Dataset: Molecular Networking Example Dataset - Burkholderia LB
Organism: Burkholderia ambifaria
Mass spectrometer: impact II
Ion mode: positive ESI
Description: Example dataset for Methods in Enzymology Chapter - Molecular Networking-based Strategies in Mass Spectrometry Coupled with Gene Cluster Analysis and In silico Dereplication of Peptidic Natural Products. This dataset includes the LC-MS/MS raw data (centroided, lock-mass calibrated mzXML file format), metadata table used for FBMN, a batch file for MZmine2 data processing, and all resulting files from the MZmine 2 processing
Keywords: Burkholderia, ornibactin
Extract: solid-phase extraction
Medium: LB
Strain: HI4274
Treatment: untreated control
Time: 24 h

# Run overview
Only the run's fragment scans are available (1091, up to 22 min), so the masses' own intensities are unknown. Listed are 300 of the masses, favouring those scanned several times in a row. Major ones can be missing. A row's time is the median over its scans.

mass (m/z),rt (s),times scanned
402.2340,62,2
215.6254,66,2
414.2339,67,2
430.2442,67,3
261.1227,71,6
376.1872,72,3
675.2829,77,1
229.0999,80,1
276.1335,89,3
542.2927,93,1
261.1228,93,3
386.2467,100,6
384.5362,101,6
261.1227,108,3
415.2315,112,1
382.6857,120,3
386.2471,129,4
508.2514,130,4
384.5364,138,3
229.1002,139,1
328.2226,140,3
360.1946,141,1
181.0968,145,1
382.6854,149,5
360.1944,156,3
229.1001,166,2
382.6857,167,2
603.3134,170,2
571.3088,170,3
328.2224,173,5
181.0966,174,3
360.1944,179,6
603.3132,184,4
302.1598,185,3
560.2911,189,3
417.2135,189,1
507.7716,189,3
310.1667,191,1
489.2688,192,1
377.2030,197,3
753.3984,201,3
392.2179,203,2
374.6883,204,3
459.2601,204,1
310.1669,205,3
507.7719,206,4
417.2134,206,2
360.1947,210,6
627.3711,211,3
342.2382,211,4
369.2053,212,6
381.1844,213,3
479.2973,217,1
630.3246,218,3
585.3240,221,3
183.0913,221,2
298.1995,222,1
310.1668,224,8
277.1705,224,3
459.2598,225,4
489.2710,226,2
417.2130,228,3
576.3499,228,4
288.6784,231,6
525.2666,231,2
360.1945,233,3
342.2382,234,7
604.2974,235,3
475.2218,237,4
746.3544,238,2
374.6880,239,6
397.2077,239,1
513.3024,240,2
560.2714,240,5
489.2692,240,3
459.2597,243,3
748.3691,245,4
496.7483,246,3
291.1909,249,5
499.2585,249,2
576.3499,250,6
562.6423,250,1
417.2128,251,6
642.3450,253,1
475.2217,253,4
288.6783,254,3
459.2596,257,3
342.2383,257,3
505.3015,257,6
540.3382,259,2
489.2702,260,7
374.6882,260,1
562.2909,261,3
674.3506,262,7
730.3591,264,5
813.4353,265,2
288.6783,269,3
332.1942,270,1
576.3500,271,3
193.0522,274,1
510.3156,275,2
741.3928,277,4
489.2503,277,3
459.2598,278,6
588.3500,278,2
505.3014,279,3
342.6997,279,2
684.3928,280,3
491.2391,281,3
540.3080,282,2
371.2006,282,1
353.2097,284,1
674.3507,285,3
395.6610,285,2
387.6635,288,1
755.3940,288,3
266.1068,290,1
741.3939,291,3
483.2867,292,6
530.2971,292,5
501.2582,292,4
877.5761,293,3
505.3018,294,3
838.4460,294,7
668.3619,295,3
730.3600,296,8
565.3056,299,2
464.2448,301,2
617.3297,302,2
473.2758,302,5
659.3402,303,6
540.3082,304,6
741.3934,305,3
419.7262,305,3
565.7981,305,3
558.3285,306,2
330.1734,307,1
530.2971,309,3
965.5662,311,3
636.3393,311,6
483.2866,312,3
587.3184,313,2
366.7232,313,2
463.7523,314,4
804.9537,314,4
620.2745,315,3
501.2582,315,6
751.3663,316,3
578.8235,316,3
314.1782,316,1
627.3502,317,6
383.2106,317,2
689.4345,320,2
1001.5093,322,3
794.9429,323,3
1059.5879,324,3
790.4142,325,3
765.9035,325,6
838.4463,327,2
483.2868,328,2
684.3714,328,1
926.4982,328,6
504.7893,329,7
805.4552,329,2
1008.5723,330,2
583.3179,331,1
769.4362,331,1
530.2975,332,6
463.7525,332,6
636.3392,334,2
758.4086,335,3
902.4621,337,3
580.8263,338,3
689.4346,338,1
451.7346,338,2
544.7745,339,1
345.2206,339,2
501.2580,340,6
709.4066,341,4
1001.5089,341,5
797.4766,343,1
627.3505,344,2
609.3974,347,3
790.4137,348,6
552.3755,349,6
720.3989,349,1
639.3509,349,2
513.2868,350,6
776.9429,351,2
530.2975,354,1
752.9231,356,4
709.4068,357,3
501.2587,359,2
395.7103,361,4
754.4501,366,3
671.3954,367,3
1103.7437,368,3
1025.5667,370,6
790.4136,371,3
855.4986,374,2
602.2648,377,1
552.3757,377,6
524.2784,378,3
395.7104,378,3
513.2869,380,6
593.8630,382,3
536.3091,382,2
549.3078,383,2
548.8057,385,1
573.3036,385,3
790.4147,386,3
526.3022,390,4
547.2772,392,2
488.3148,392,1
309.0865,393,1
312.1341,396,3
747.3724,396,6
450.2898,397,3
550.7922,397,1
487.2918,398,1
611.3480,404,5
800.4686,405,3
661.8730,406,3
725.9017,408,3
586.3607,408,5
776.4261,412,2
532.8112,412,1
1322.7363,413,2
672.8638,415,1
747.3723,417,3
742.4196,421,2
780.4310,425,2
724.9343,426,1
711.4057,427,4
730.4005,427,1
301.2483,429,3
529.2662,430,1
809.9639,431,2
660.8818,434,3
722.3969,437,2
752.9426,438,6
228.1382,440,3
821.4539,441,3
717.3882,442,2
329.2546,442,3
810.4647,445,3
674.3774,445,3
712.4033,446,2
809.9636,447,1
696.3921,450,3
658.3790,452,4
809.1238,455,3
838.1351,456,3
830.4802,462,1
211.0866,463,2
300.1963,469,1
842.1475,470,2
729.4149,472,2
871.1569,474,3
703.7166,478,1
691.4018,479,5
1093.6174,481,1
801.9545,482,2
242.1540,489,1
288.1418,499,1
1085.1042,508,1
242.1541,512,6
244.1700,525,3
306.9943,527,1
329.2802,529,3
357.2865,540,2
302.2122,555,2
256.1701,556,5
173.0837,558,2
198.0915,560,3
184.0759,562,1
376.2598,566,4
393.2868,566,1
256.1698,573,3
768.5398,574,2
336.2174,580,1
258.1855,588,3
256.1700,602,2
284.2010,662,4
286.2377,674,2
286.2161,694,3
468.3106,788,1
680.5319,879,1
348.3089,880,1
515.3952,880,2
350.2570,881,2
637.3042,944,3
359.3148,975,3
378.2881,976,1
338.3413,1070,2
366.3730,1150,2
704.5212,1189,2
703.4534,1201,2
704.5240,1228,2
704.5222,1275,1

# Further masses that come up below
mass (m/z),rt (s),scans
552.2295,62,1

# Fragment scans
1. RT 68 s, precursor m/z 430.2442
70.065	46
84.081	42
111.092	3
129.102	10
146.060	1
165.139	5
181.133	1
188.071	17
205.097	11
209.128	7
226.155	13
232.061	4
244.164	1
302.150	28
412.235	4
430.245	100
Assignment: [M+H]+ of C22H31N5O4; probably NCCCCC(N)C(=O)N1CCCC1C(=O)NC(Cc1c[nH]c2ccccc12)C(=O)O or a near isomer. Confidence 0.75.
Peak formulas, by exact mass: m/z 70.065 C4H8N+ | m/z 84.081 C5H10N+ | m/z 111.092 C6H11N2+ | m/z 129.102 C6H13N2O+ | m/z 165.139 C10H17N2+ | m/z 188.071 C11H10NO2+ | m/z 205.097 C11H13N2O2+ | m/z 209.128 C11H17N2O2+ | m/z 226.155 C11H20N3O2+ | m/z 302.150 C16H20N3O3+ | m/z 412.235 C22H30N5O3+ (H2O lost) | m/z 430.245 precursor

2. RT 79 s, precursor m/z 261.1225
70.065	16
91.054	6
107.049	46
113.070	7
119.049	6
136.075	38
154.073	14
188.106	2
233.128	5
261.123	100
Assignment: [M+H]+, C14H16N2O3, c1(O)ccc(CC2N=C(O)C3CCCN3C2=O)cc1, cyclo(tyrosyl-prolyl) [level 2].
Peak formulas, by exact mass: m/z 70.065 C4H8N+ pyrrolinium (proline/pyrrolidine immonium) | m/z 91.054 C7H7+ benzyl/tropylium | m/z 107.049 C7H7O+ hydroxybenzyl | m/z 113.070 C5H9N2O+ | m/z 119.049 C8H7O+ | m/z 136.075 C8H10NO+ tyrosine immonium | m/z 154.073 C7H10N2O2+• | m/z 188.106 C12H14NO+ (C2H3NO2 lost) | m/z 233.128 C13H17N2O2+ (CO lost) | m/z 261.123 precursor

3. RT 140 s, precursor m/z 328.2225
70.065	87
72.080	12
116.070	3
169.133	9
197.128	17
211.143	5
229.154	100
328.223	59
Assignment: [M+H]+ of C16H29N3O4; a weak lead is Diprotin B, CC(C)CC(NC(=O)C1CCCN1C(=O)C(N)C(C)C)C(=O)O or something close to it. Confidence 0.52.
Peak formulas, by exact mass: m/z 70.065 C4H8N+ | m/z 72.080 C4H10N+ | m/z 169.133 C9H17N2O+ | m/z 197.128 C10H17N2O2+ | m/z 211.143 C11H19N2O2+ | m/z 229.154 C11H21N2O3+ (C5H9NO lost) | m/z 328.223 precursor
Possible structures for C16H29N3O4 [M+H]+ (probability): Diprotin B, CC(C)CC(NC(=O)C1CCCN1C(=O)C(N)C(C)C)C(=O)O: 0.30 | CCC(C)C(NC(=O)C1CCCN1C(=O)C(N)C(C)C)C(=O)O: 0.11 | something else: 0.59

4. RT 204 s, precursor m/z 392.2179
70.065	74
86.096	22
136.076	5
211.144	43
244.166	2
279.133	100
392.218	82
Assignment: [M+H]+ of C20H29N3O5; a weak lead is Ile-Pro-Tyr, CCC(C)C(N)C(=O)N1CCCC1C(=O)NC(Cc1ccc(O)cc1)C(=O)O or something close to it. Confidence 0.53.
Peak formulas, by exact mass: m/z 70.065 C4H8N+ | m/z 86.096 C5H12N+ | m/z 136.076 C8H10NO+ | m/z 211.144 C11H19N2O2+ | m/z 279.133 C14H19N2O4+ | m/z 392.218 precursor
Possible structures for C20H29N3O5 [M+H]+ (probability): Ile-Pro-Tyr, CCC(C)C(N)C(=O)N1CCCC1C(=O)NC(Cc1ccc(O)cc1)C(=O)O: 0.29 | Leu-Pro-Tyr, CC(C)CC(N)C(=O)N1CCCC1C(=O)NC(Cc1ccc(O)cc1)C(=O)O: 0.15 | something else: 0.56

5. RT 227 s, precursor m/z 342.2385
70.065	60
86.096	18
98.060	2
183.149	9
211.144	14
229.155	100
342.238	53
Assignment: diprotin A, C17H31N3O4, [M+H]+, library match (level 2). SMILES CCC(C)C(N)C(=O)N1CCCC1C(=O)NC(C(=O)O)C(C)CC A positional isomer or stereoisomer could give the same spectrum.
Peak formulas, by exact mass: m/z 70.065 C4H8N+ | m/z 86.096 C5H12N+ | m/z 98.060 C5H8NO+ | m/z 183.149 C10H19N2O+ | m/z 211.144 C11H19N2O2+ | m/z 229.155 C11H21N2O3+ | m/z 342.238 precursor

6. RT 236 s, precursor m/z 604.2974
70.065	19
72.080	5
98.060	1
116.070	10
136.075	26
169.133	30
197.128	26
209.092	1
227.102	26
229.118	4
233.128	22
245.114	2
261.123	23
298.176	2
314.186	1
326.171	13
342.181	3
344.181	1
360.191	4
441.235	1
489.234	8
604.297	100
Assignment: [M+H]+ of C29H41N5O9; probably beta-casochemotide-1, CC(C)C(NC(=O)C1CCCN1C(=O)C(N)Cc1ccc(O)cc1)C(=O)NC(CCC(=O)O)C(=O)N1CCCC1C(=O)O or a near isomer. Confidence 0.78.
Peak formulas, by exact mass: m/z 70.065 C4H8N+ | m/z 72.080 C4H10N+ | m/z 98.060 C5H8NO+ | m/z 116.070 C5H10NO2+ | m/z 136.075 C8H10NO+ | m/z 169.133 C9H17N2O+ | m/z 197.128 C10H17N2O2+ | m/z 209.092 C10H13N2O3+ | m/z 227.102 C10H15N2O4+ | m/z 229.118 C10H17N2O4+ | m/z 233.128 C13H17N2O2+ | m/z 245.114 C10H17N2O5+ | m/z 261.123 C14H17N2O3+ | m/z 298.176 C14H24N3O4+ | m/z 326.171 C15H24N3O5+ | m/z 342.181 C19H24N3O3+ | m/z 344.181 C15H26N3O6+ | m/z 360.191 C19H26N3O4+ | m/z 489.234 C24H33N4O7+ | m/z 604.297 precursor

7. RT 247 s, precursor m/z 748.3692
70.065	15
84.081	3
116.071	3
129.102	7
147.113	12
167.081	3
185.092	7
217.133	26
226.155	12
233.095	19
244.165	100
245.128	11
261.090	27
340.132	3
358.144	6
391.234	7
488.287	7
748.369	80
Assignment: [M+H]+ of C35H53N7O9S; probably CSCCC(NC(=O)C(N)CCC(=O)O)C(=O)N1CCCC1C(=O)NC(Cc1ccccc1)C(=O)N1CCCC1C(=O)NC(CCCCN)C(=O)O or a near isomer. Confidence 0.76.
Peak formulas, by exact mass: m/z 70.065 C4H8N+ | m/z 129.102 C6H13N2O+ | m/z 147.113 C6H15N2O2+ | m/z 185.092 C8H13N2O3+ | m/z 217.133 C13H17N2O+ | m/z 226.155 C11H20N3O2+ | m/z 244.165 C11H22N3O3+ | m/z 245.128 C14H17N2O2+ | m/z 748.369 precursor

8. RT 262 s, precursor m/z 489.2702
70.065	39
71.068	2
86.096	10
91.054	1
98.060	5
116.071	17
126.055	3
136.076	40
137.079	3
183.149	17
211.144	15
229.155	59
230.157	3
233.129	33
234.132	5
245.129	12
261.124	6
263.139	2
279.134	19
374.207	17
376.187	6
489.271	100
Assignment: [M+H]+ of C25H36N4O6; a weak lead is CC(C)CC(N)C(=O)N1CCCC1C(=O)NC(Cc1ccc(O)cc1)C(=O)N1CCCC1C(=O)O or something close to it. Confidence 0.52.
Peak formulas, by exact mass: m/z 70.065 C4H8N+ | m/z 86.096 C5H12N+ | m/z 98.060 C5H8NO+ | m/z 116.071 C5H10NO2+ | m/z 126.055 C6H8NO2+ | m/z 136.076 C8H10NO+ | m/z 183.149 C10H19N2O+ | m/z 211.144 C11H19N2O2+ | m/z 229.155 C11H21N2O3+ | m/z 233.129 C13H17N2O2+ | m/z 245.129 C14H17N2O2+ | m/z 261.124 C14H17N2O3+ | m/z 279.134 C14H19N2O4+ | m/z 374.207 C20H28N3O4+ | m/z 376.187 C19H26N3O5+ | m/z 489.271 precursor
Possible structures for C25H36N4O6 [M+H]+ (probability): CC(C)CC(N)C(=O)N1CCCC1C(=O)NC(Cc1ccc(O)cc1)C(=O)N1CCCC1C(=O)O: 0.11 | something else: 0.89

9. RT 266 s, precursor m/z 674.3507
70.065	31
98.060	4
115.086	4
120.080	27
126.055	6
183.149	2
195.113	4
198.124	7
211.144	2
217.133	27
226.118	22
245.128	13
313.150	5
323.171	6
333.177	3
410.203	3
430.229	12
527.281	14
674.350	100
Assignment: [M+H]+ of C32H47N7O9; probably CC(C)C(NC(=O)C(CO)NC(=O)C(CCC(N)=O)NC(=O)C1CCCN1C(=O)C1CCCN1C(=O)C(N)Cc1ccccc1)C(=O)O or a near isomer. Confidence 0.76.
Peak formulas, by exact mass: m/z 70.065 C4H8N+ | m/z 98.060 C5H8NO+ | m/z 115.086 C5H11N2O+ | m/z 120.080 C8H10N+ | m/z 126.055 C6H8NO2+ | m/z 183.149 C10H19N2O+ | m/z 195.113 C10H15N2O2+ | m/z 198.124 C9H16N3O2+ | m/z 211.144 C11H19N2O2+ | m/z 217.133 C13H17N2O+ | m/z 226.118 C10H16N3O3+ | m/z 245.128 C14H17N2O2+ | m/z 333.177 C13H25N4O6+ | m/z 410.203 C18H28N5O6+ | m/z 430.229 C18H32N5O7+ | m/z 527.281 C23H39N6O8+ | m/z 674.350 precursor

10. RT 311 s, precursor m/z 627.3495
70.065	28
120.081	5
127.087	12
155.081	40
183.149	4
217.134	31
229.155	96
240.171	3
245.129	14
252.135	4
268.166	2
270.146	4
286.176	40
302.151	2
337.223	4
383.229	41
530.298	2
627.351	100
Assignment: [M+H]+ of C32H46N6O7; probably Isoleucine, L-prolyl-phenylalanyl-prolylglycyl-prolyl-, CCC(C)C(NC(=O)C1CCCN1C(=O)CNC(=O)C1CCCN1C(=O)C(Cc1ccccc1)NC(=O)C1CCCN1)C(=O)O or a near isomer. Confidence 0.72.
Peak formulas, by exact mass: m/z 70.065 C4H8N+ | m/z 120.081 C8H10N+ | m/z 127.087 C6H11N2O+ | m/z 155.081 C7H11N2O2+ | m/z 183.149 C10H19N2O+ | m/z 217.134 C13H17N2O+ | m/z 229.155 C11H21N2O3+ | m/z 245.129 C14H17N2O2+ | m/z 252.135 C12H18N3O3+ | m/z 286.176 C13H24N3O4+ | m/z 383.229 C18H31N4O5+ | m/z 627.351 precursor

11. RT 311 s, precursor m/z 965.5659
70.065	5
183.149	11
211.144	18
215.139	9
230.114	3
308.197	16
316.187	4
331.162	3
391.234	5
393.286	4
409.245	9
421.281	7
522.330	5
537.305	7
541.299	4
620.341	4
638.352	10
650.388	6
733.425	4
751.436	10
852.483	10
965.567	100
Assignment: [M+H]+ of C45H76N10O13; a weak lead is CCC(C)C(N)C(=O)N1CCCC1C(=O)N1CCCC1C(=O)NC(CC(C)C)C(=O)NC(C(=O)NC(CCC(N)=O)C(=O)NC(C(=O)N1CCCC1C(=O)NC(C(=O)O)C(C)C)C(C)O)C(C)O or something close to it. Confidence 0.51.
Peak formulas, by exact mass: m/z 70.065 C4H8N+ | m/z 183.149 C10H19N2O+ | m/z 211.144 C11H19N2O2+ | m/z 215.139 C10H19N2O3+ | m/z 308.197 C16H26N3O3+ | m/z 965.567 precursor

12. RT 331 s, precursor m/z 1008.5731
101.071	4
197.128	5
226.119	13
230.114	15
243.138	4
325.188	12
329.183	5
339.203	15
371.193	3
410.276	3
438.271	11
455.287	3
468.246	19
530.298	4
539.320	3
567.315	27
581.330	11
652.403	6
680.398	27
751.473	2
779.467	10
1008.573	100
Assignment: [M+H]+ of C46H77N11O14; a weak lead is CCC(C)C(NC(=O)C(CCC(=O)O)NC(=O)C(CC(C)C)NC(=O)C(CCC(N)=O)NC(=O)C1CCCN1C(=O)C(N)C(C)C)C(=O)NC(C(=O)N1CCCC1C(=O)NC(CC(N)=O)C(=O)O)C(C)C or something close to it. Confidence 0.51.
Peak formulas, by exact mass: m/z 101.071 C4H9N2O+ | m/z 197.128 C10H17N2O2+ | m/z 226.119 C10H16N3O3+ | m/z 243.138 C16H19O2+ | m/z 1008.573 precursor
Possible structures for C46H77N11O14 [M+H]+ (probability): CCC(C)C(NC(=O)C(CCC(=O)O)NC(=O)C(CC(C)C)NC(=O)C(CCC(N)=O)NC(=O)C1CCCN1C(=O)C(N)C(C)C)C(=O)NC(C(=O)N1CCCC1C(=O)NC(CC(N)=O)C(=O)O)C(C)C: 0.26 | something else: 0.74

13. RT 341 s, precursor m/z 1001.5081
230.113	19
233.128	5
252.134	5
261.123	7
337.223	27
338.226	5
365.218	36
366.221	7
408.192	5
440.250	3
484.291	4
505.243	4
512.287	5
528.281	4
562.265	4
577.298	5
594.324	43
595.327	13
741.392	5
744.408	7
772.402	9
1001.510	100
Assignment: [M+H]+ of C50H68N10O12; a weak lead is CCC(C)C(NC(=O)C1CCCN1C(=O)CNC(=O)C1CCCN1C(=O)C(Cc1ccccc1)NC(=O)C1CCCN1C(=O)C(N)Cc1ccc(O)cc1)C(=O)N1CCCC1C(=O)NC(CC(N)=O)C(=O)O or something close to it. Confidence 0.51. Class: Carboxylic acids and derivatives.
Peak formulas, by exact mass: m/z 233.128 C13H17N2O2+ | m/z 252.134 C12H18N3O3+ | m/z 261.123 C14H17N2O3+ | m/z 1001.510 precursor
Possible structures for C50H68N10O12 [M+H]+ (probability): CCC(C)C(NC(=O)C1CCCN1C(=O)CNC(=O)C1CCCN1C(=O)C(Cc1ccccc1)NC(=O)C1CCCN1C(=O)C(N)Cc1ccc(O)cc1)C(=O)N1CCCC1C(=O)NC(CC(N)=O)C(=O)O: 0.38 | something else: 0.62

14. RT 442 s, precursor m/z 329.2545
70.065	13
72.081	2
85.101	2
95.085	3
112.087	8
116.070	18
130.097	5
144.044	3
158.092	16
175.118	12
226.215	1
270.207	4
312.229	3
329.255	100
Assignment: Tentative: C10:0 N-Acyl Arginine (C16H32N4O3, [M+H]+), CCCCCCCCCC(=O)NC(CCCN=C(N)N)C(=O)O, or a close isomer.
Peak formulas, by exact mass: m/z 70.065 C4H8N+ | m/z 72.081 C4H10N+ | m/z 85.101 C6H13+ | m/z 95.085 C7H11+ | m/z 112.087 C5H10N3+ | m/z 116.070 C5H10NO2+ | m/z 130.097 C5H12N3O+ | m/z 158.092 C6H12N3O2+ | m/z 175.118 C6H15N4O2+ | m/z 226.215 C14H28NO+ | m/z 270.207 C15H28NO3+ (CH5N3 lost) | m/z 312.229 C16H30N3O3+ (NH3 lost) | m/z 329.255 precursor

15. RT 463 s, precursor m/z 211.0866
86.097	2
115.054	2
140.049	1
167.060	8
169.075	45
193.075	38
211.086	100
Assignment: 1-acetyl beta carboline, CC(=O)c1nccc2c1[nH]c1ccccc12; C13H10N2O, [M+H]+. No standard was run. Confidence 0.92. Class: Harmala alkaloids.
Peak formulas, by exact mass: m/z 115.054 C9H7+ (C4H4N2O lost) | m/z 167.060 C11H7N2+ (C2H4O lost) | m/z 169.075 C11H9N2+ (C2H2O lost) | m/z 193.075 C13H9N2+ (H2O lost) | m/z 211.086 precursor
Possible structures for C13H10N2O [M+H]+ (probability): 1-acetyl beta carboline, CC(=O)c1nccc2c1[nH]c1ccccc12: 0.92 | something else: 0.08

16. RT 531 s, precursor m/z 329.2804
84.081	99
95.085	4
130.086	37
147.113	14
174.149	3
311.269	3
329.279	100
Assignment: C18H36N2O3, seen as [M+H]+. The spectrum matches Lauroyl Lysine, C(CCNC(=O)CCCCCCCCCCC)CC(N)C(=O)O (MSI level 2). The isomer Lys-C12:0 fits about as well.
Peak formulas, by exact mass: m/z 84.081 C5H10N+ | m/z 95.085 C7H11+ | m/z 130.086 C6H12NO2+ | m/z 147.113 C6H15N2O2+ | m/z 329.279 precursor

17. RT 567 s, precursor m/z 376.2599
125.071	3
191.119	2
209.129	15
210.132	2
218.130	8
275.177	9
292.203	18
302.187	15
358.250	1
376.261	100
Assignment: Tentatively CC(C)(C)C(=O)Nc1cc(NC(=O)C(C)(C)C)cc(NC(=O)C(C)(C)C)c1 (C21H33N3O3, [M+H]+). Confidence 0.69.
Peak formulas, by exact mass: m/z 125.071 C6H9N2O+ | m/z 191.119 C11H15N2O+ | m/z 209.129 C11H17N2O2+ | m/z 275.177 C16H23N2O2+ | m/z 376.261 precursor
Possible structures for C21H33N3O3 [M+H]+ (probability): CC(C)(C)C(=O)Nc1cc(NC(=O)C(C)(C)C)cc(NC(=O)C(C)(C)C)c1: 0.69 | something else: 0.31

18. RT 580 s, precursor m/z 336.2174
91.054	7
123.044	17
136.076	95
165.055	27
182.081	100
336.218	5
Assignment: [M+H]+, C19H29NO4, CCCCCCCCCC(=O)NC(Cc1ccc(O)cc1)C(=O)O, C10:0 N-Acyl Tyrosine [level 2].
Peak formulas, by exact mass: m/z 91.054 C7H7+ benzyl/tropylium | m/z 123.044 C7H7O2+ | m/z 136.076 C8H10NO+ tyrosine immonium | m/z 165.055 C9H9O3+ from *C(Cc1ccc(O)cc1)C(=O)O | m/z 182.081 C9H12NO3+ from *NC(Cc1ccc(O)cc1)C(=O)O | m/z 336.218 precursor

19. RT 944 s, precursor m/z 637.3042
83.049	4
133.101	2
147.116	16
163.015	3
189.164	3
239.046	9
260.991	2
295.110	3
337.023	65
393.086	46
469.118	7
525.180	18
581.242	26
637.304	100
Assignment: Tentatively CC(C)(C)c1ccc(OP2(=O)OCC3(CO2)COP(=O)(Oc2ccc(C(C)(C)C)cc2C(C)(C)C)OC3)c(C(C)(C)C)c1 (C33H50O8P2, [M+H]+). Confidence 0.64.
Peak formulas, by exact mass: m/z 83.049 C5H7O+ | m/z 147.116 C11H15+ | m/z 163.015 C5H8O4P+ | m/z 189.164 C14H21+ | m/z 239.046 C11H12O4P+ | m/z 337.023 C11H15O8P2+ | m/z 393.086 C15H23O8P2+ | m/z 469.118 C21H27O8P2+ | m/z 525.180 C25H35O8P2+ | m/z 581.242 C29H43O8P2+ (C4H8 lost) | m/z 637.304 precursor
Possible structures for C33H50O8P2 [M+H]+ (probability): CC(C)(C)c1ccc(OP2(=O)OCC3(CO2)COP(=O)(Oc2ccc(C(C)(C)C)cc2C(C)(C)C)OC3)c(C(C)(C)C)c1: 0.64 | something else: 0.36

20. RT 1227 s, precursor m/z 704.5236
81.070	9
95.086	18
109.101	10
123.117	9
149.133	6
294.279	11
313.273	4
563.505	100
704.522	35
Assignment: phosphatidylethanolamine; PE 33:1; C38H74NO8P; [M+H]+. Only the total of carbons and double bonds is known.
Peak formulas, by exact mass: m/z 81.070 C6H9+ | m/z 95.086 C7H11+ | m/z 109.101 C8H13+ | m/z 123.117 C9H15+ | m/z 149.133 C11H17+ | m/z 294.279 C19H36NO+ | m/z 313.273 C19H37O3+ | m/z 563.505 C36H67O4+ | m/z 704.522 precursor

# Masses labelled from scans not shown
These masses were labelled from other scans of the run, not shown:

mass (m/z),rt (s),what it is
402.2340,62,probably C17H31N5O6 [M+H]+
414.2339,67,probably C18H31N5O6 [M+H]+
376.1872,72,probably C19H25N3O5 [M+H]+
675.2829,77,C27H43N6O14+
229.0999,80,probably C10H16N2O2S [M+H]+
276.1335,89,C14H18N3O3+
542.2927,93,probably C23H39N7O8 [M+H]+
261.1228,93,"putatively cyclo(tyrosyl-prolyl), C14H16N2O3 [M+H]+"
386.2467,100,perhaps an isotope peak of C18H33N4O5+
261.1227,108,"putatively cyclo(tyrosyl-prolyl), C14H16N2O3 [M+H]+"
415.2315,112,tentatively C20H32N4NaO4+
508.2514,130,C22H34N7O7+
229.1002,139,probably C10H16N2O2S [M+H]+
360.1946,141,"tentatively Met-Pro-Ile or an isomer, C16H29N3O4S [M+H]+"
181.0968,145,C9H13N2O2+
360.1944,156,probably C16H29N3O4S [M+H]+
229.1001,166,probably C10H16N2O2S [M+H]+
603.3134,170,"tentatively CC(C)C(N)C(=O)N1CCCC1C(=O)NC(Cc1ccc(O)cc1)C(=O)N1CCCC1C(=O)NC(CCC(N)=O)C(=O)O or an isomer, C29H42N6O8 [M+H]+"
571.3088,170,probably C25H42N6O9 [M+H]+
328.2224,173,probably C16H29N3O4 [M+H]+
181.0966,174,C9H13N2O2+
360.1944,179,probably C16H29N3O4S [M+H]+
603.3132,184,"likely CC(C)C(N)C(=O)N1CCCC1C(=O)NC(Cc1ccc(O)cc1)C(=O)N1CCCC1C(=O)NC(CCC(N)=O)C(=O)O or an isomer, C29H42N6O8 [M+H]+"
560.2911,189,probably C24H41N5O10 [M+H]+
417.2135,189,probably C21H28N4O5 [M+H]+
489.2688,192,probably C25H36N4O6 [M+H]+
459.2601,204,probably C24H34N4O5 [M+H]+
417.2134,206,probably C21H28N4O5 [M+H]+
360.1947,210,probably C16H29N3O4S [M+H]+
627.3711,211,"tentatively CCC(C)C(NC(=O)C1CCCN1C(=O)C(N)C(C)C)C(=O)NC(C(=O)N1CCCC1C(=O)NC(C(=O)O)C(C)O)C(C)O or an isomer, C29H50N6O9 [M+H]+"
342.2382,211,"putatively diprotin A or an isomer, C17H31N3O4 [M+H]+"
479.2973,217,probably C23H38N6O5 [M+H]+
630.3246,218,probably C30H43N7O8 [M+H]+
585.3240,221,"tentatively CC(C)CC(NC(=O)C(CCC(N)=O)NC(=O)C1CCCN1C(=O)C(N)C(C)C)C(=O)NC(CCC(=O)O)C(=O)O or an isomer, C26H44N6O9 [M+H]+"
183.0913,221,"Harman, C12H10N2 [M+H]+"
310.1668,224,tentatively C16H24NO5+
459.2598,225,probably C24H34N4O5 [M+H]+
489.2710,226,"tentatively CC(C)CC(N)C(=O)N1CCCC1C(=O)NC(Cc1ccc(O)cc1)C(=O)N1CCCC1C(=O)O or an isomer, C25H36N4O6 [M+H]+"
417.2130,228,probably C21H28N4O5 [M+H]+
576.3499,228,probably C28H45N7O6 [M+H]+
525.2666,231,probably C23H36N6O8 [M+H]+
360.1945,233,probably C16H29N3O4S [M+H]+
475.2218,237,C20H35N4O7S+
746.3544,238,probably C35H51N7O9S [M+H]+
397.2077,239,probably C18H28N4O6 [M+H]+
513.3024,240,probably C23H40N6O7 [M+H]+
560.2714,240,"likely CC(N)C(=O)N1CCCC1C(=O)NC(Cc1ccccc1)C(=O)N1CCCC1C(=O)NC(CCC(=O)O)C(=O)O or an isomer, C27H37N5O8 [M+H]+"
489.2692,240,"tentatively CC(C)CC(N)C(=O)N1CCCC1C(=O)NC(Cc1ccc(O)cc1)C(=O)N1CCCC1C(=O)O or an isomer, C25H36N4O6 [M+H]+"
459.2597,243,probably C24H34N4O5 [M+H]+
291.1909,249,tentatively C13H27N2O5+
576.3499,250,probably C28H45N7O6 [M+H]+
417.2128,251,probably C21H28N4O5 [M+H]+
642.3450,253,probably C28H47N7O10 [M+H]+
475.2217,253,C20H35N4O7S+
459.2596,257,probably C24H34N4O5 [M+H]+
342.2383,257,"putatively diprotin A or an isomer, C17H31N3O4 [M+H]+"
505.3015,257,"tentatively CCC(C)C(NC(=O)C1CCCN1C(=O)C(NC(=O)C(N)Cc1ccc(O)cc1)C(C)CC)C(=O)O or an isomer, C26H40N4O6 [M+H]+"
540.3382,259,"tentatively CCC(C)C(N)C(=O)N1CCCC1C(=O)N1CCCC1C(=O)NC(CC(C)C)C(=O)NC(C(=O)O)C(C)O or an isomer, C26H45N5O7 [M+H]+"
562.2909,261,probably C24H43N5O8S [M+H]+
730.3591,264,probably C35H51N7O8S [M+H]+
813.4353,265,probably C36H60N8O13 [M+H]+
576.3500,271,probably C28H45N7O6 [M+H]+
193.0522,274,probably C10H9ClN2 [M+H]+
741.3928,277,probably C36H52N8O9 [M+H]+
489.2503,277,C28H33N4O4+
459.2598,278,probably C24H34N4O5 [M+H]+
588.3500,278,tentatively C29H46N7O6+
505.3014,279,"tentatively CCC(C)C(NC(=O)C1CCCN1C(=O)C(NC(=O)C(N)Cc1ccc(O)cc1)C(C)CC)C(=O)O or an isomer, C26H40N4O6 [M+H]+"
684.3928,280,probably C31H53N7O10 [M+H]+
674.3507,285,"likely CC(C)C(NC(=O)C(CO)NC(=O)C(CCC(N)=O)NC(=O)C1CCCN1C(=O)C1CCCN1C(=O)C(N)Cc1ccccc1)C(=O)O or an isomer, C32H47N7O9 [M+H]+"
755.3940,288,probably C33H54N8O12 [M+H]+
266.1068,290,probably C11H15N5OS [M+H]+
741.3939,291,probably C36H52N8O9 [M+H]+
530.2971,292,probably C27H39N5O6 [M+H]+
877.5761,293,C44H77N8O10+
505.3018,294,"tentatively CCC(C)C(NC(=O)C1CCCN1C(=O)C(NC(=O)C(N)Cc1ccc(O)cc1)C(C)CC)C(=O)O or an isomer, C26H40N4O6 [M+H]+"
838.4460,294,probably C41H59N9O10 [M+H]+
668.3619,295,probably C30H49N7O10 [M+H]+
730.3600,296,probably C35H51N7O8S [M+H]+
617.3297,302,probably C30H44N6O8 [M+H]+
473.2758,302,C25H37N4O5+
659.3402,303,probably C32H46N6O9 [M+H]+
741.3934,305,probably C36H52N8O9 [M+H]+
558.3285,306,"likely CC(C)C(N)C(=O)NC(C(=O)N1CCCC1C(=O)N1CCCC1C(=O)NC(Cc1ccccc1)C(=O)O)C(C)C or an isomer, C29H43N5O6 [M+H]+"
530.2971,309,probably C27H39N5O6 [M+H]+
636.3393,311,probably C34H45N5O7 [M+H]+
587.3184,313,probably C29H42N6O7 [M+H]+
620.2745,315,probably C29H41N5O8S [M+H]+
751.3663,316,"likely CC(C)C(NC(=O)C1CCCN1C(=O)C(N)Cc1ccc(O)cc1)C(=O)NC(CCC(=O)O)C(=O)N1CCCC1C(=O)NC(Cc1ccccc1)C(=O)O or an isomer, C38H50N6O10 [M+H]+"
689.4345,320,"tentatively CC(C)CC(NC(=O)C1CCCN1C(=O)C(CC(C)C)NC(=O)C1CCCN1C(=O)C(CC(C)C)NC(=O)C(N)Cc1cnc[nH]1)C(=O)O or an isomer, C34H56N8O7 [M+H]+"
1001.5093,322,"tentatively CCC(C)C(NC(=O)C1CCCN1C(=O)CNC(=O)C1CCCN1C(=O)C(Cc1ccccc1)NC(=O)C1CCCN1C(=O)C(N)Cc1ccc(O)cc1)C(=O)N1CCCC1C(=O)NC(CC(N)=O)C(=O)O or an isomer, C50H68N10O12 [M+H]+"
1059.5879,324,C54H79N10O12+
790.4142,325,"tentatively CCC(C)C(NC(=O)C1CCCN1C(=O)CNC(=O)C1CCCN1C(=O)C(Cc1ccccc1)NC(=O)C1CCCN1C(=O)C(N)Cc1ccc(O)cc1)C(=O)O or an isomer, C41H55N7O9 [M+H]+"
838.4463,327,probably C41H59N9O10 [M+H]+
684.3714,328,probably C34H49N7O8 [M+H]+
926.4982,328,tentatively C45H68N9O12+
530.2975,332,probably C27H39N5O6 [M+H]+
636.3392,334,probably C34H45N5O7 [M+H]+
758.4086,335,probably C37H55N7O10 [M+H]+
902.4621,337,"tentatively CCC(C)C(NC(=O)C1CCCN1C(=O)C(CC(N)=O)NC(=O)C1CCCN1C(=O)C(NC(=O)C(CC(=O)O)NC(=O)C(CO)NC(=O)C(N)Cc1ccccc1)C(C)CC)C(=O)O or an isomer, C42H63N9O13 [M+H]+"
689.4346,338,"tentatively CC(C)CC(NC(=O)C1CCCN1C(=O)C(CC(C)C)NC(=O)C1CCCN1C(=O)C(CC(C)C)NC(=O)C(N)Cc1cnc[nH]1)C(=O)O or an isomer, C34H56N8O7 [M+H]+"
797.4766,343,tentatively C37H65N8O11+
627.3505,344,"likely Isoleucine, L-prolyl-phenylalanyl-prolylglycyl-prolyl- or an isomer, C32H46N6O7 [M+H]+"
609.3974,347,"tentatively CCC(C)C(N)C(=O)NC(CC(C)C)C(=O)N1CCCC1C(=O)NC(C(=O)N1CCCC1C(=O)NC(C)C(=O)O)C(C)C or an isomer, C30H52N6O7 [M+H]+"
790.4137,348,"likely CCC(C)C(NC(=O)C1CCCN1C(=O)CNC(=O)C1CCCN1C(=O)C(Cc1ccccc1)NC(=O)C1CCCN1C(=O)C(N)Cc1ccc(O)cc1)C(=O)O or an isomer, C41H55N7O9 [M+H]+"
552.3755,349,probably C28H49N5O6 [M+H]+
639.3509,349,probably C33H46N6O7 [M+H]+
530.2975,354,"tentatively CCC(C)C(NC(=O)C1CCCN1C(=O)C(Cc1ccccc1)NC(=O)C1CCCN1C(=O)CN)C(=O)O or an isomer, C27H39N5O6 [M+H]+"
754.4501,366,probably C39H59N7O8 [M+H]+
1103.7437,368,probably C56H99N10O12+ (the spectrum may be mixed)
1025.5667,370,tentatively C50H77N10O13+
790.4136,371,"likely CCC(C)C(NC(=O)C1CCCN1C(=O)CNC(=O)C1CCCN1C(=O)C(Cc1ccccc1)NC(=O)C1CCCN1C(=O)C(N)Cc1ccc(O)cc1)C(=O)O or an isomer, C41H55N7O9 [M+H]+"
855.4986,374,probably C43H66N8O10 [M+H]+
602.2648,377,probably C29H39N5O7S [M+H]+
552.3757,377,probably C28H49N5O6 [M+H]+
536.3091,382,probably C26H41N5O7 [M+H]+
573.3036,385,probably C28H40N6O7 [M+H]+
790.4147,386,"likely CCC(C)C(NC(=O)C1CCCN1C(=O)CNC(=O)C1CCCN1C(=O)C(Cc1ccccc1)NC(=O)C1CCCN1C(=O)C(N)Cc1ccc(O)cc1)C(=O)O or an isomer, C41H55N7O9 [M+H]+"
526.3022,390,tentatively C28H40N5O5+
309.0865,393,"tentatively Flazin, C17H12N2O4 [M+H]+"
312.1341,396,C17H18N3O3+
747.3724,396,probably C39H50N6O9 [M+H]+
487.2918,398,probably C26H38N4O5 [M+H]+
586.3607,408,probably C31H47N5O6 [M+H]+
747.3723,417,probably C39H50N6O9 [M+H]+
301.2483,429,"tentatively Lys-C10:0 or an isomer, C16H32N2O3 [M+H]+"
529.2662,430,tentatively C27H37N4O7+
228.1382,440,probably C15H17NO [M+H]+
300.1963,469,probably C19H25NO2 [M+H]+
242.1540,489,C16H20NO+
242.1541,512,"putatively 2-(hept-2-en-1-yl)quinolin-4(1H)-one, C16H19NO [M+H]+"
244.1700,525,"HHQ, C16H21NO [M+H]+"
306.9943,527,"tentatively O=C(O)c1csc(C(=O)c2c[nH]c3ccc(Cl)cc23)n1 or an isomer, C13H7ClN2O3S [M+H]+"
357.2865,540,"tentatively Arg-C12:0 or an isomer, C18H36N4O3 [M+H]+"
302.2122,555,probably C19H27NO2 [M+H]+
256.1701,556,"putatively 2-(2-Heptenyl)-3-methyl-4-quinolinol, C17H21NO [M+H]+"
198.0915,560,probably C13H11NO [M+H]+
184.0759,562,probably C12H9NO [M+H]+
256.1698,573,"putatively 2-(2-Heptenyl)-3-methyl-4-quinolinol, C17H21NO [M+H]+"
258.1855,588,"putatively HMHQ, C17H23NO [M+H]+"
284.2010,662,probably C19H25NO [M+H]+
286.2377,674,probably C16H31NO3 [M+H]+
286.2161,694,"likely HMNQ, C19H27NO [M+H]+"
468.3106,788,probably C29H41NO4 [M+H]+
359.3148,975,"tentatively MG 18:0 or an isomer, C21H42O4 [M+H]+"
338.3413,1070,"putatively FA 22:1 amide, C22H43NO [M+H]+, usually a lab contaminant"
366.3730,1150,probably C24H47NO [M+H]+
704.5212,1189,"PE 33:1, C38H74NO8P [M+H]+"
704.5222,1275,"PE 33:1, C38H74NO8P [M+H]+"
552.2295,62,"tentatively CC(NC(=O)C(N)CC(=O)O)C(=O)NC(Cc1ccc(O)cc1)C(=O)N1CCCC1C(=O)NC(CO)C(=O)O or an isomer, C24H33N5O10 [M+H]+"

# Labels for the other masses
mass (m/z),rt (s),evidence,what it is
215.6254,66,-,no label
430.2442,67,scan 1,"likely NCCCCC(N)C(=O)N1CCCC1C(=O)NC(Cc1c[nH]c2ccccc12)C(=O)O or an isomer, C22H31N5O4 [M+H]+"
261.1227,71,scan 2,"putatively cyclo(tyrosyl-prolyl), C14H16N2O3 [M+H]+"
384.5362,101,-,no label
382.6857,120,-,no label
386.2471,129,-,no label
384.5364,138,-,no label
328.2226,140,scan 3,"tentatively Diprotin B or an isomer, C16H29N3O4 [M+H]+"
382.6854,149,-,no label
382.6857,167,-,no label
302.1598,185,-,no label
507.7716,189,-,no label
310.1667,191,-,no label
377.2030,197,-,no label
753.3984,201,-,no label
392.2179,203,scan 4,"tentatively Ile-Pro-Tyr or an isomer, C20H29N3O5 [M+H]+"
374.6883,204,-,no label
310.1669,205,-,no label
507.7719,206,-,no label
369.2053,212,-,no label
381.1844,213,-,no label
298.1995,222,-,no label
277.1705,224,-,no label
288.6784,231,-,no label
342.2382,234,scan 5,"putatively diprotin A or an isomer, C17H31N3O4 [M+H]+"
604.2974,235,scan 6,"likely beta-casochemotide-1 or an isomer, C29H41N5O9 [M+H]+"
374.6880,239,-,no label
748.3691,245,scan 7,"likely CSCCC(NC(=O)C(N)CCC(=O)O)C(=O)N1CCCC1C(=O)NC(Cc1ccccc1)C(=O)N1CCCC1C(=O)NC(CCCCN)C(=O)O or an isomer, C35H53N7O9S [M+H]+"
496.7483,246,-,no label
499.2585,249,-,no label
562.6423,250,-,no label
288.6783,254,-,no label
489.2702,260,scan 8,"tentatively CC(C)CC(N)C(=O)N1CCCC1C(=O)NC(Cc1ccc(O)cc1)C(=O)N1CCCC1C(=O)O or an isomer, C25H36N4O6 [M+H]+"
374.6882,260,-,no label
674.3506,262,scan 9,"likely CC(C)C(NC(=O)C(CO)NC(=O)C(CCC(N)=O)NC(=O)C1CCCN1C(=O)C1CCCN1C(=O)C(N)Cc1ccccc1)C(=O)O or an isomer, C32H47N7O9 [M+H]+"
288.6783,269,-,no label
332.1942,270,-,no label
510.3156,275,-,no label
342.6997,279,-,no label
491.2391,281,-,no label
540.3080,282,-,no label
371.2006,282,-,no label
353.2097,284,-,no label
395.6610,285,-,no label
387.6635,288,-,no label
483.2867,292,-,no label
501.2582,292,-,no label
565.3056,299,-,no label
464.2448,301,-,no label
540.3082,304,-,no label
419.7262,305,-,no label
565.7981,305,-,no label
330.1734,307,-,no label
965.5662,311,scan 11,"tentatively CCC(C)C(N)C(=O)N1CCCC1C(=O)N1CCCC1C(=O)NC(CC(C)C)C(=O)NC(C(=O)NC(CCC(N)=O)C(=O)NC(C(=O)N1CCCC1C(=O)NC(C(=O)O)C(C)C)C(C)O)C(C)O or an isomer, C45H76N10O13 [M+H]+"
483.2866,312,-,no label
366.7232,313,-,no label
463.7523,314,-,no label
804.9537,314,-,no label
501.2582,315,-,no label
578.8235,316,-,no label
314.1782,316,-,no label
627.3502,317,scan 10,"likely Isoleucine, L-prolyl-phenylalanyl-prolylglycyl-prolyl- or an isomer, C32H46N6O7 [M+H]+"
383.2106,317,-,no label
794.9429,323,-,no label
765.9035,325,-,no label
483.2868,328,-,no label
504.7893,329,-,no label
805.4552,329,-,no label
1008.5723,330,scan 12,"tentatively CCC(C)C(NC(=O)C(CCC(=O)O)NC(=O)C(CC(C)C)NC(=O)C(CCC(N)=O)NC(=O)C1CCCN1C(=O)C(N)C(C)C)C(=O)NC(C(=O)N1CCCC1C(=O)NC(CC(N)=O)C(=O)O)C(C)C or an isomer, C46H77N11O14 [M+H]+"
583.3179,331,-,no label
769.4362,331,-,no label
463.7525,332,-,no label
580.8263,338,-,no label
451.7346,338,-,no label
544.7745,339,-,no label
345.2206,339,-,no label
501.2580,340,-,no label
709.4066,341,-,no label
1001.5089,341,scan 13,"tentatively CCC(C)C(NC(=O)C1CCCN1C(=O)CNC(=O)C1CCCN1C(=O)C(Cc1ccccc1)NC(=O)C1CCCN1C(=O)C(N)Cc1ccc(O)cc1)C(=O)N1CCCC1C(=O)NC(CC(N)=O)C(=O)O or an isomer, C50H68N10O12 [M+H]+"
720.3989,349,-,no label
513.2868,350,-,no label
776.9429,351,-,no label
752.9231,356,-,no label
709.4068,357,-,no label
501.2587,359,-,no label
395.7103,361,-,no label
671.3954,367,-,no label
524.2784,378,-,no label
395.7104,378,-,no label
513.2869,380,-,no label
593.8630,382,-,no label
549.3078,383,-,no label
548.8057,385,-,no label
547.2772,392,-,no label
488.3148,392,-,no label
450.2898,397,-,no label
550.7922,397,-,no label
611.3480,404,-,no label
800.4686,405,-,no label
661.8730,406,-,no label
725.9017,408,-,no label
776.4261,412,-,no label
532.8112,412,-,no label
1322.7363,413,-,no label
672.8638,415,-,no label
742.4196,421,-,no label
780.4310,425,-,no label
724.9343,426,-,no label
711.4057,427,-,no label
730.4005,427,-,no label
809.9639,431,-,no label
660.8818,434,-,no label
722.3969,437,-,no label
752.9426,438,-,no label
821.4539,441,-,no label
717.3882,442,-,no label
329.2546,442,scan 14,"tentatively C10:0 N-Acyl Arginine or an isomer, C16H32N4O3 [M+H]+"
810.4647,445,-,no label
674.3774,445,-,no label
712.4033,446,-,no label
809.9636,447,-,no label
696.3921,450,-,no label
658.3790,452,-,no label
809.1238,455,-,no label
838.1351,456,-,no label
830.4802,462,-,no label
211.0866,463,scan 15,"1-acetyl beta carboline, C13H10N2O [M+H]+"
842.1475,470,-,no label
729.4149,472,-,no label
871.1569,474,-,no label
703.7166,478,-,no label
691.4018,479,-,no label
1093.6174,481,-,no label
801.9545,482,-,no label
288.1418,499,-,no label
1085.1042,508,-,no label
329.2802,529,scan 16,"putatively Lauroyl Lysine or an isomer, C18H36N2O3 [M+H]+"
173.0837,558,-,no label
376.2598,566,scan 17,"tentatively CC(C)(C)C(=O)Nc1cc(NC(=O)C(C)(C)C)cc(NC(=O)C(C)(C)C)c1, C21H33N3O3 [M+H]+, usually a lab contaminant"
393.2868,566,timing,"probably [M+NH4]+ of the molecule that gives 376.2598 (C21H33N3O3), usually a lab contaminant"
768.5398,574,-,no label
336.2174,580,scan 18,"putatively C10:0 N-Acyl Tyrosine, C19H29NO4 [M+H]+"
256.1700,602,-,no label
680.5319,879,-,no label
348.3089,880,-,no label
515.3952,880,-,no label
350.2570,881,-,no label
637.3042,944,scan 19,"tentatively CC(C)(C)c1ccc(OP2(=O)OCC3(CO2)COP(=O)(Oc2ccc(C(C)(C)C)cc2C(C)(C)C)OC3)c(C(C)(C)C)c1, C33H50O8P2 [M+H]+, usually a lab contaminant"
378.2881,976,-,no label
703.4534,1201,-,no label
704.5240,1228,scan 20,"PE 33:1, C38H74NO8P [M+H]+"

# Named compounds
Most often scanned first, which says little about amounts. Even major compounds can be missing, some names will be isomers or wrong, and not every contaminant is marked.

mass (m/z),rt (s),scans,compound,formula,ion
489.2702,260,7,tentatively CC(C)CC(N)C(=O)N1CCCC1C(=O)NC(Cc1ccc(O)cc1)C(=O)N1CCCC1C(=O)O or an isomer,C25H36N4O6,[M+H]+
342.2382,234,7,putatively diprotin A or an isomer,C17H31N3O4,[M+H]+
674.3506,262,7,likely CC(C)C(NC(=O)C(CO)NC(=O)C(CCC(N)=O)NC(=O)C1CCCN1C(=O)C1CCCN1C(=O)C(N)Cc1ccccc1)C(=O)O or an isomer,C32H47N7O9,[M+H]+
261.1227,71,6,putatively cyclo(tyrosyl-prolyl),C14H16N2O3,[M+H]+
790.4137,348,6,likely CCC(C)C(NC(=O)C1CCCN1C(=O)CNC(=O)C1CCCN1C(=O)C(Cc1ccccc1)NC(=O)C1CCCN1C(=O)C(N)Cc1ccc(O)cc1)C(=O)O or an isomer,C41H55N7O9,[M+H]+
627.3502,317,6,"likely Isoleucine, L-prolyl-phenylalanyl-prolylglycyl-prolyl- or an isomer",C32H46N6O7,[M+H]+
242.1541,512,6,putatively 2-(hept-2-en-1-yl)quinolin-4(1H)-one,C16H19NO,[M+H]+
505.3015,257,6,tentatively CCC(C)C(NC(=O)C1CCCN1C(=O)C(NC(=O)C(N)Cc1ccc(O)cc1)C(C)CC)C(=O)O or an isomer,C26H40N4O6,[M+H]+
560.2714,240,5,likely CC(N)C(=O)N1CCCC1C(=O)NC(Cc1ccccc1)C(=O)N1CCCC1C(=O)NC(CCC(=O)O)C(=O)O or an isomer,C27H37N5O8,[M+H]+
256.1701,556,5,putatively 2-(2-Heptenyl)-3-methyl-4-quinolinol,C17H21NO,[M+H]+
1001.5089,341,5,tentatively CCC(C)C(NC(=O)C1CCCN1C(=O)CNC(=O)C1CCCN1C(=O)C(Cc1ccccc1)NC(=O)C1CCCN1C(=O)C(N)Cc1ccc(O)cc1)C(=O)N1CCCC1C(=O)NC(CC(N)=O)C(=O)O or an isomer,C50H68N10O12,[M+H]+
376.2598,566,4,"tentatively CC(C)(C)C(=O)Nc1cc(NC(=O)C(C)(C)C)cc(NC(=O)C(C)(C)C)c1, usually a lab contaminant",C21H33N3O3,[M+H]+
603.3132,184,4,likely CC(C)C(N)C(=O)N1CCCC1C(=O)NC(Cc1ccc(O)cc1)C(=O)N1CCCC1C(=O)NC(CCC(N)=O)C(=O)O or an isomer,C29H42N6O8,[M+H]+
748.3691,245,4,likely CSCCC(NC(=O)C(N)CCC(=O)O)C(=O)N1CCCC1C(=O)NC(Cc1ccccc1)C(=O)N1CCCC1C(=O)NC(CCCCN)C(=O)O or an isomer,C35H53N7O9S,[M+H]+
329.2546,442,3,tentatively C10:0 N-Acyl Arginine or an isomer,C16H32N4O3,[M+H]+
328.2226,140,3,tentatively Diprotin B or an isomer,C16H29N3O4,[M+H]+
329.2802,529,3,putatively Lauroyl Lysine or an isomer,C18H36N2O3,[M+H]+
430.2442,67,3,likely NCCCCC(N)C(=O)N1CCCC1C(=O)NC(Cc1c[nH]c2ccccc12)C(=O)O or an isomer,C22H31N5O4,[M+H]+
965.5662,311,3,tentatively CCC(C)C(N)C(=O)N1CCCC1C(=O)N1CCCC1C(=O)NC(CC(C)C)C(=O)NC(C(=O)NC(CCC(N)=O)C(=O)NC(C(=O)N1CCCC1C(=O)NC(C(=O)O)C(C)C)C(C)O)C(C)O or an isomer,C45H76N10O13,[M+H]+
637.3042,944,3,"tentatively CC(C)(C)c1ccc(OP2(=O)OCC3(CO2)COP(=O)(Oc2ccc(C(C)(C)C)cc2C(C)(C)C)OC3)c(C(C)(C)C)c1, usually a lab contaminant",C33H50O8P2,[M+H]+
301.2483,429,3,tentatively Lys-C10:0 or an isomer,C16H32N2O3,[M+H]+
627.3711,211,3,tentatively CCC(C)C(NC(=O)C1CCCN1C(=O)C(N)C(C)C)C(=O)NC(C(=O)N1CCCC1C(=O)NC(C(=O)O)C(C)O)C(C)O or an isomer,C29H50N6O9,[M+H]+
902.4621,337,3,tentatively CCC(C)C(NC(=O)C1CCCN1C(=O)C(CC(N)=O)NC(=O)C1CCCN1C(=O)C(NC(=O)C(CC(=O)O)NC(=O)C(CO)NC(=O)C(N)Cc1ccccc1)C(C)CC)C(=O)O or an isomer,C42H63N9O13,[M+H]+
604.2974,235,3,likely beta-casochemotide-1 or an isomer,C29H41N5O9,[M+H]+
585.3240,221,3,tentatively CC(C)CC(NC(=O)C(CCC(N)=O)NC(=O)C1CCCN1C(=O)C(N)C(C)C)C(=O)NC(CCC(=O)O)C(=O)O or an isomer,C26H44N6O9,[M+H]+
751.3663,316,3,likely CC(C)C(NC(=O)C1CCCN1C(=O)C(N)Cc1ccc(O)cc1)C(=O)NC(CCC(=O)O)C(=O)N1CCCC1C(=O)NC(Cc1ccccc1)C(=O)O or an isomer,C38H50N6O10,[M+H]+
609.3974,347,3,tentatively CCC(C)C(N)C(=O)NC(CC(C)C)C(=O)N1CCCC1C(=O)NC(C(=O)N1CCCC1C(=O)NC(C)C(=O)O)C(C)C or an isomer,C30H52N6O7,[M+H]+
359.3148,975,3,tentatively MG 18:0 or an isomer,C21H42O4,[M+H]+
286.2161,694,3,likely HMNQ,C19H27NO,[M+H]+
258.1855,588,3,putatively HMHQ,C17H23NO,[M+H]+
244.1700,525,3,HHQ,C16H21NO,[M+H]+
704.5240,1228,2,PE 33:1,C38H74NO8P,[M+H]+
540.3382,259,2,tentatively CCC(C)C(N)C(=O)N1CCCC1C(=O)N1CCCC1C(=O)NC(CC(C)C)C(=O)NC(C(=O)O)C(C)O or an isomer,C26H45N5O7,[M+H]+
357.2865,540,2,tentatively Arg-C12:0 or an isomer,C18H36N4O3,[M+H]+
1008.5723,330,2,tentatively CCC(C)C(NC(=O)C(CCC(=O)O)NC(=O)C(CC(C)C)NC(=O)C(CCC(N)=O)NC(=O)C1CCCN1C(=O)C(N)C(C)C)C(=O)NC(C(=O)N1CCCC1C(=O)NC(CC(N)=O)C(=O)O)C(C)C or an isomer,C46H77N11O14,[M+H]+
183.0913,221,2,Harman,C12H10N2,[M+H]+
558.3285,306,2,likely CC(C)C(N)C(=O)NC(C(=O)N1CCCC1C(=O)N1CCCC1C(=O)NC(Cc1ccccc1)C(=O)O)C(C)C or an isomer,C29H43N5O6,[M+H]+
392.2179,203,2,tentatively Ile-Pro-Tyr or an isomer,C20H29N3O5,[M+H]+
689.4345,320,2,tentatively CC(C)CC(NC(=O)C1CCCN1C(=O)C(CC(C)C)NC(=O)C1CCCN1C(=O)C(CC(C)C)NC(=O)C(N)Cc1cnc[nH]1)C(=O)O or an isomer,C34H56N8O7,[M+H]+
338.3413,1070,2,"putatively FA 22:1 amide, usually a lab contaminant",C22H43NO,[M+H]+
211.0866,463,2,1-acetyl beta carboline,C13H10N2O,[M+H]+
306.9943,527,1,tentatively O=C(O)c1csc(C(=O)c2c[nH]c3ccc(Cl)cc23)n1 or an isomer,C13H7ClN2O3S,[M+H]+
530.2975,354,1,tentatively CCC(C)C(NC(=O)C1CCCN1C(=O)C(Cc1ccccc1)NC(=O)C1CCCN1C(=O)CN)C(=O)O or an isomer,C27H39N5O6,[M+H]+
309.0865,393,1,tentatively Flazin,C17H12N2O4,[M+H]+
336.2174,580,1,putatively C10:0 N-Acyl Tyrosine,C19H29NO4,[M+H]+
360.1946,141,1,tentatively Met-Pro-Ile or an isomer,C16H29N3O4S,[M+H]+
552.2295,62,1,tentatively CC(NC(=O)C(N)CC(=O)O)C(=O)NC(Cc1ccc(O)cc1)C(=O)N1CCCC1C(=O)NC(CO)C(=O)O or an isomer,C24H33N5O10,[M+H]+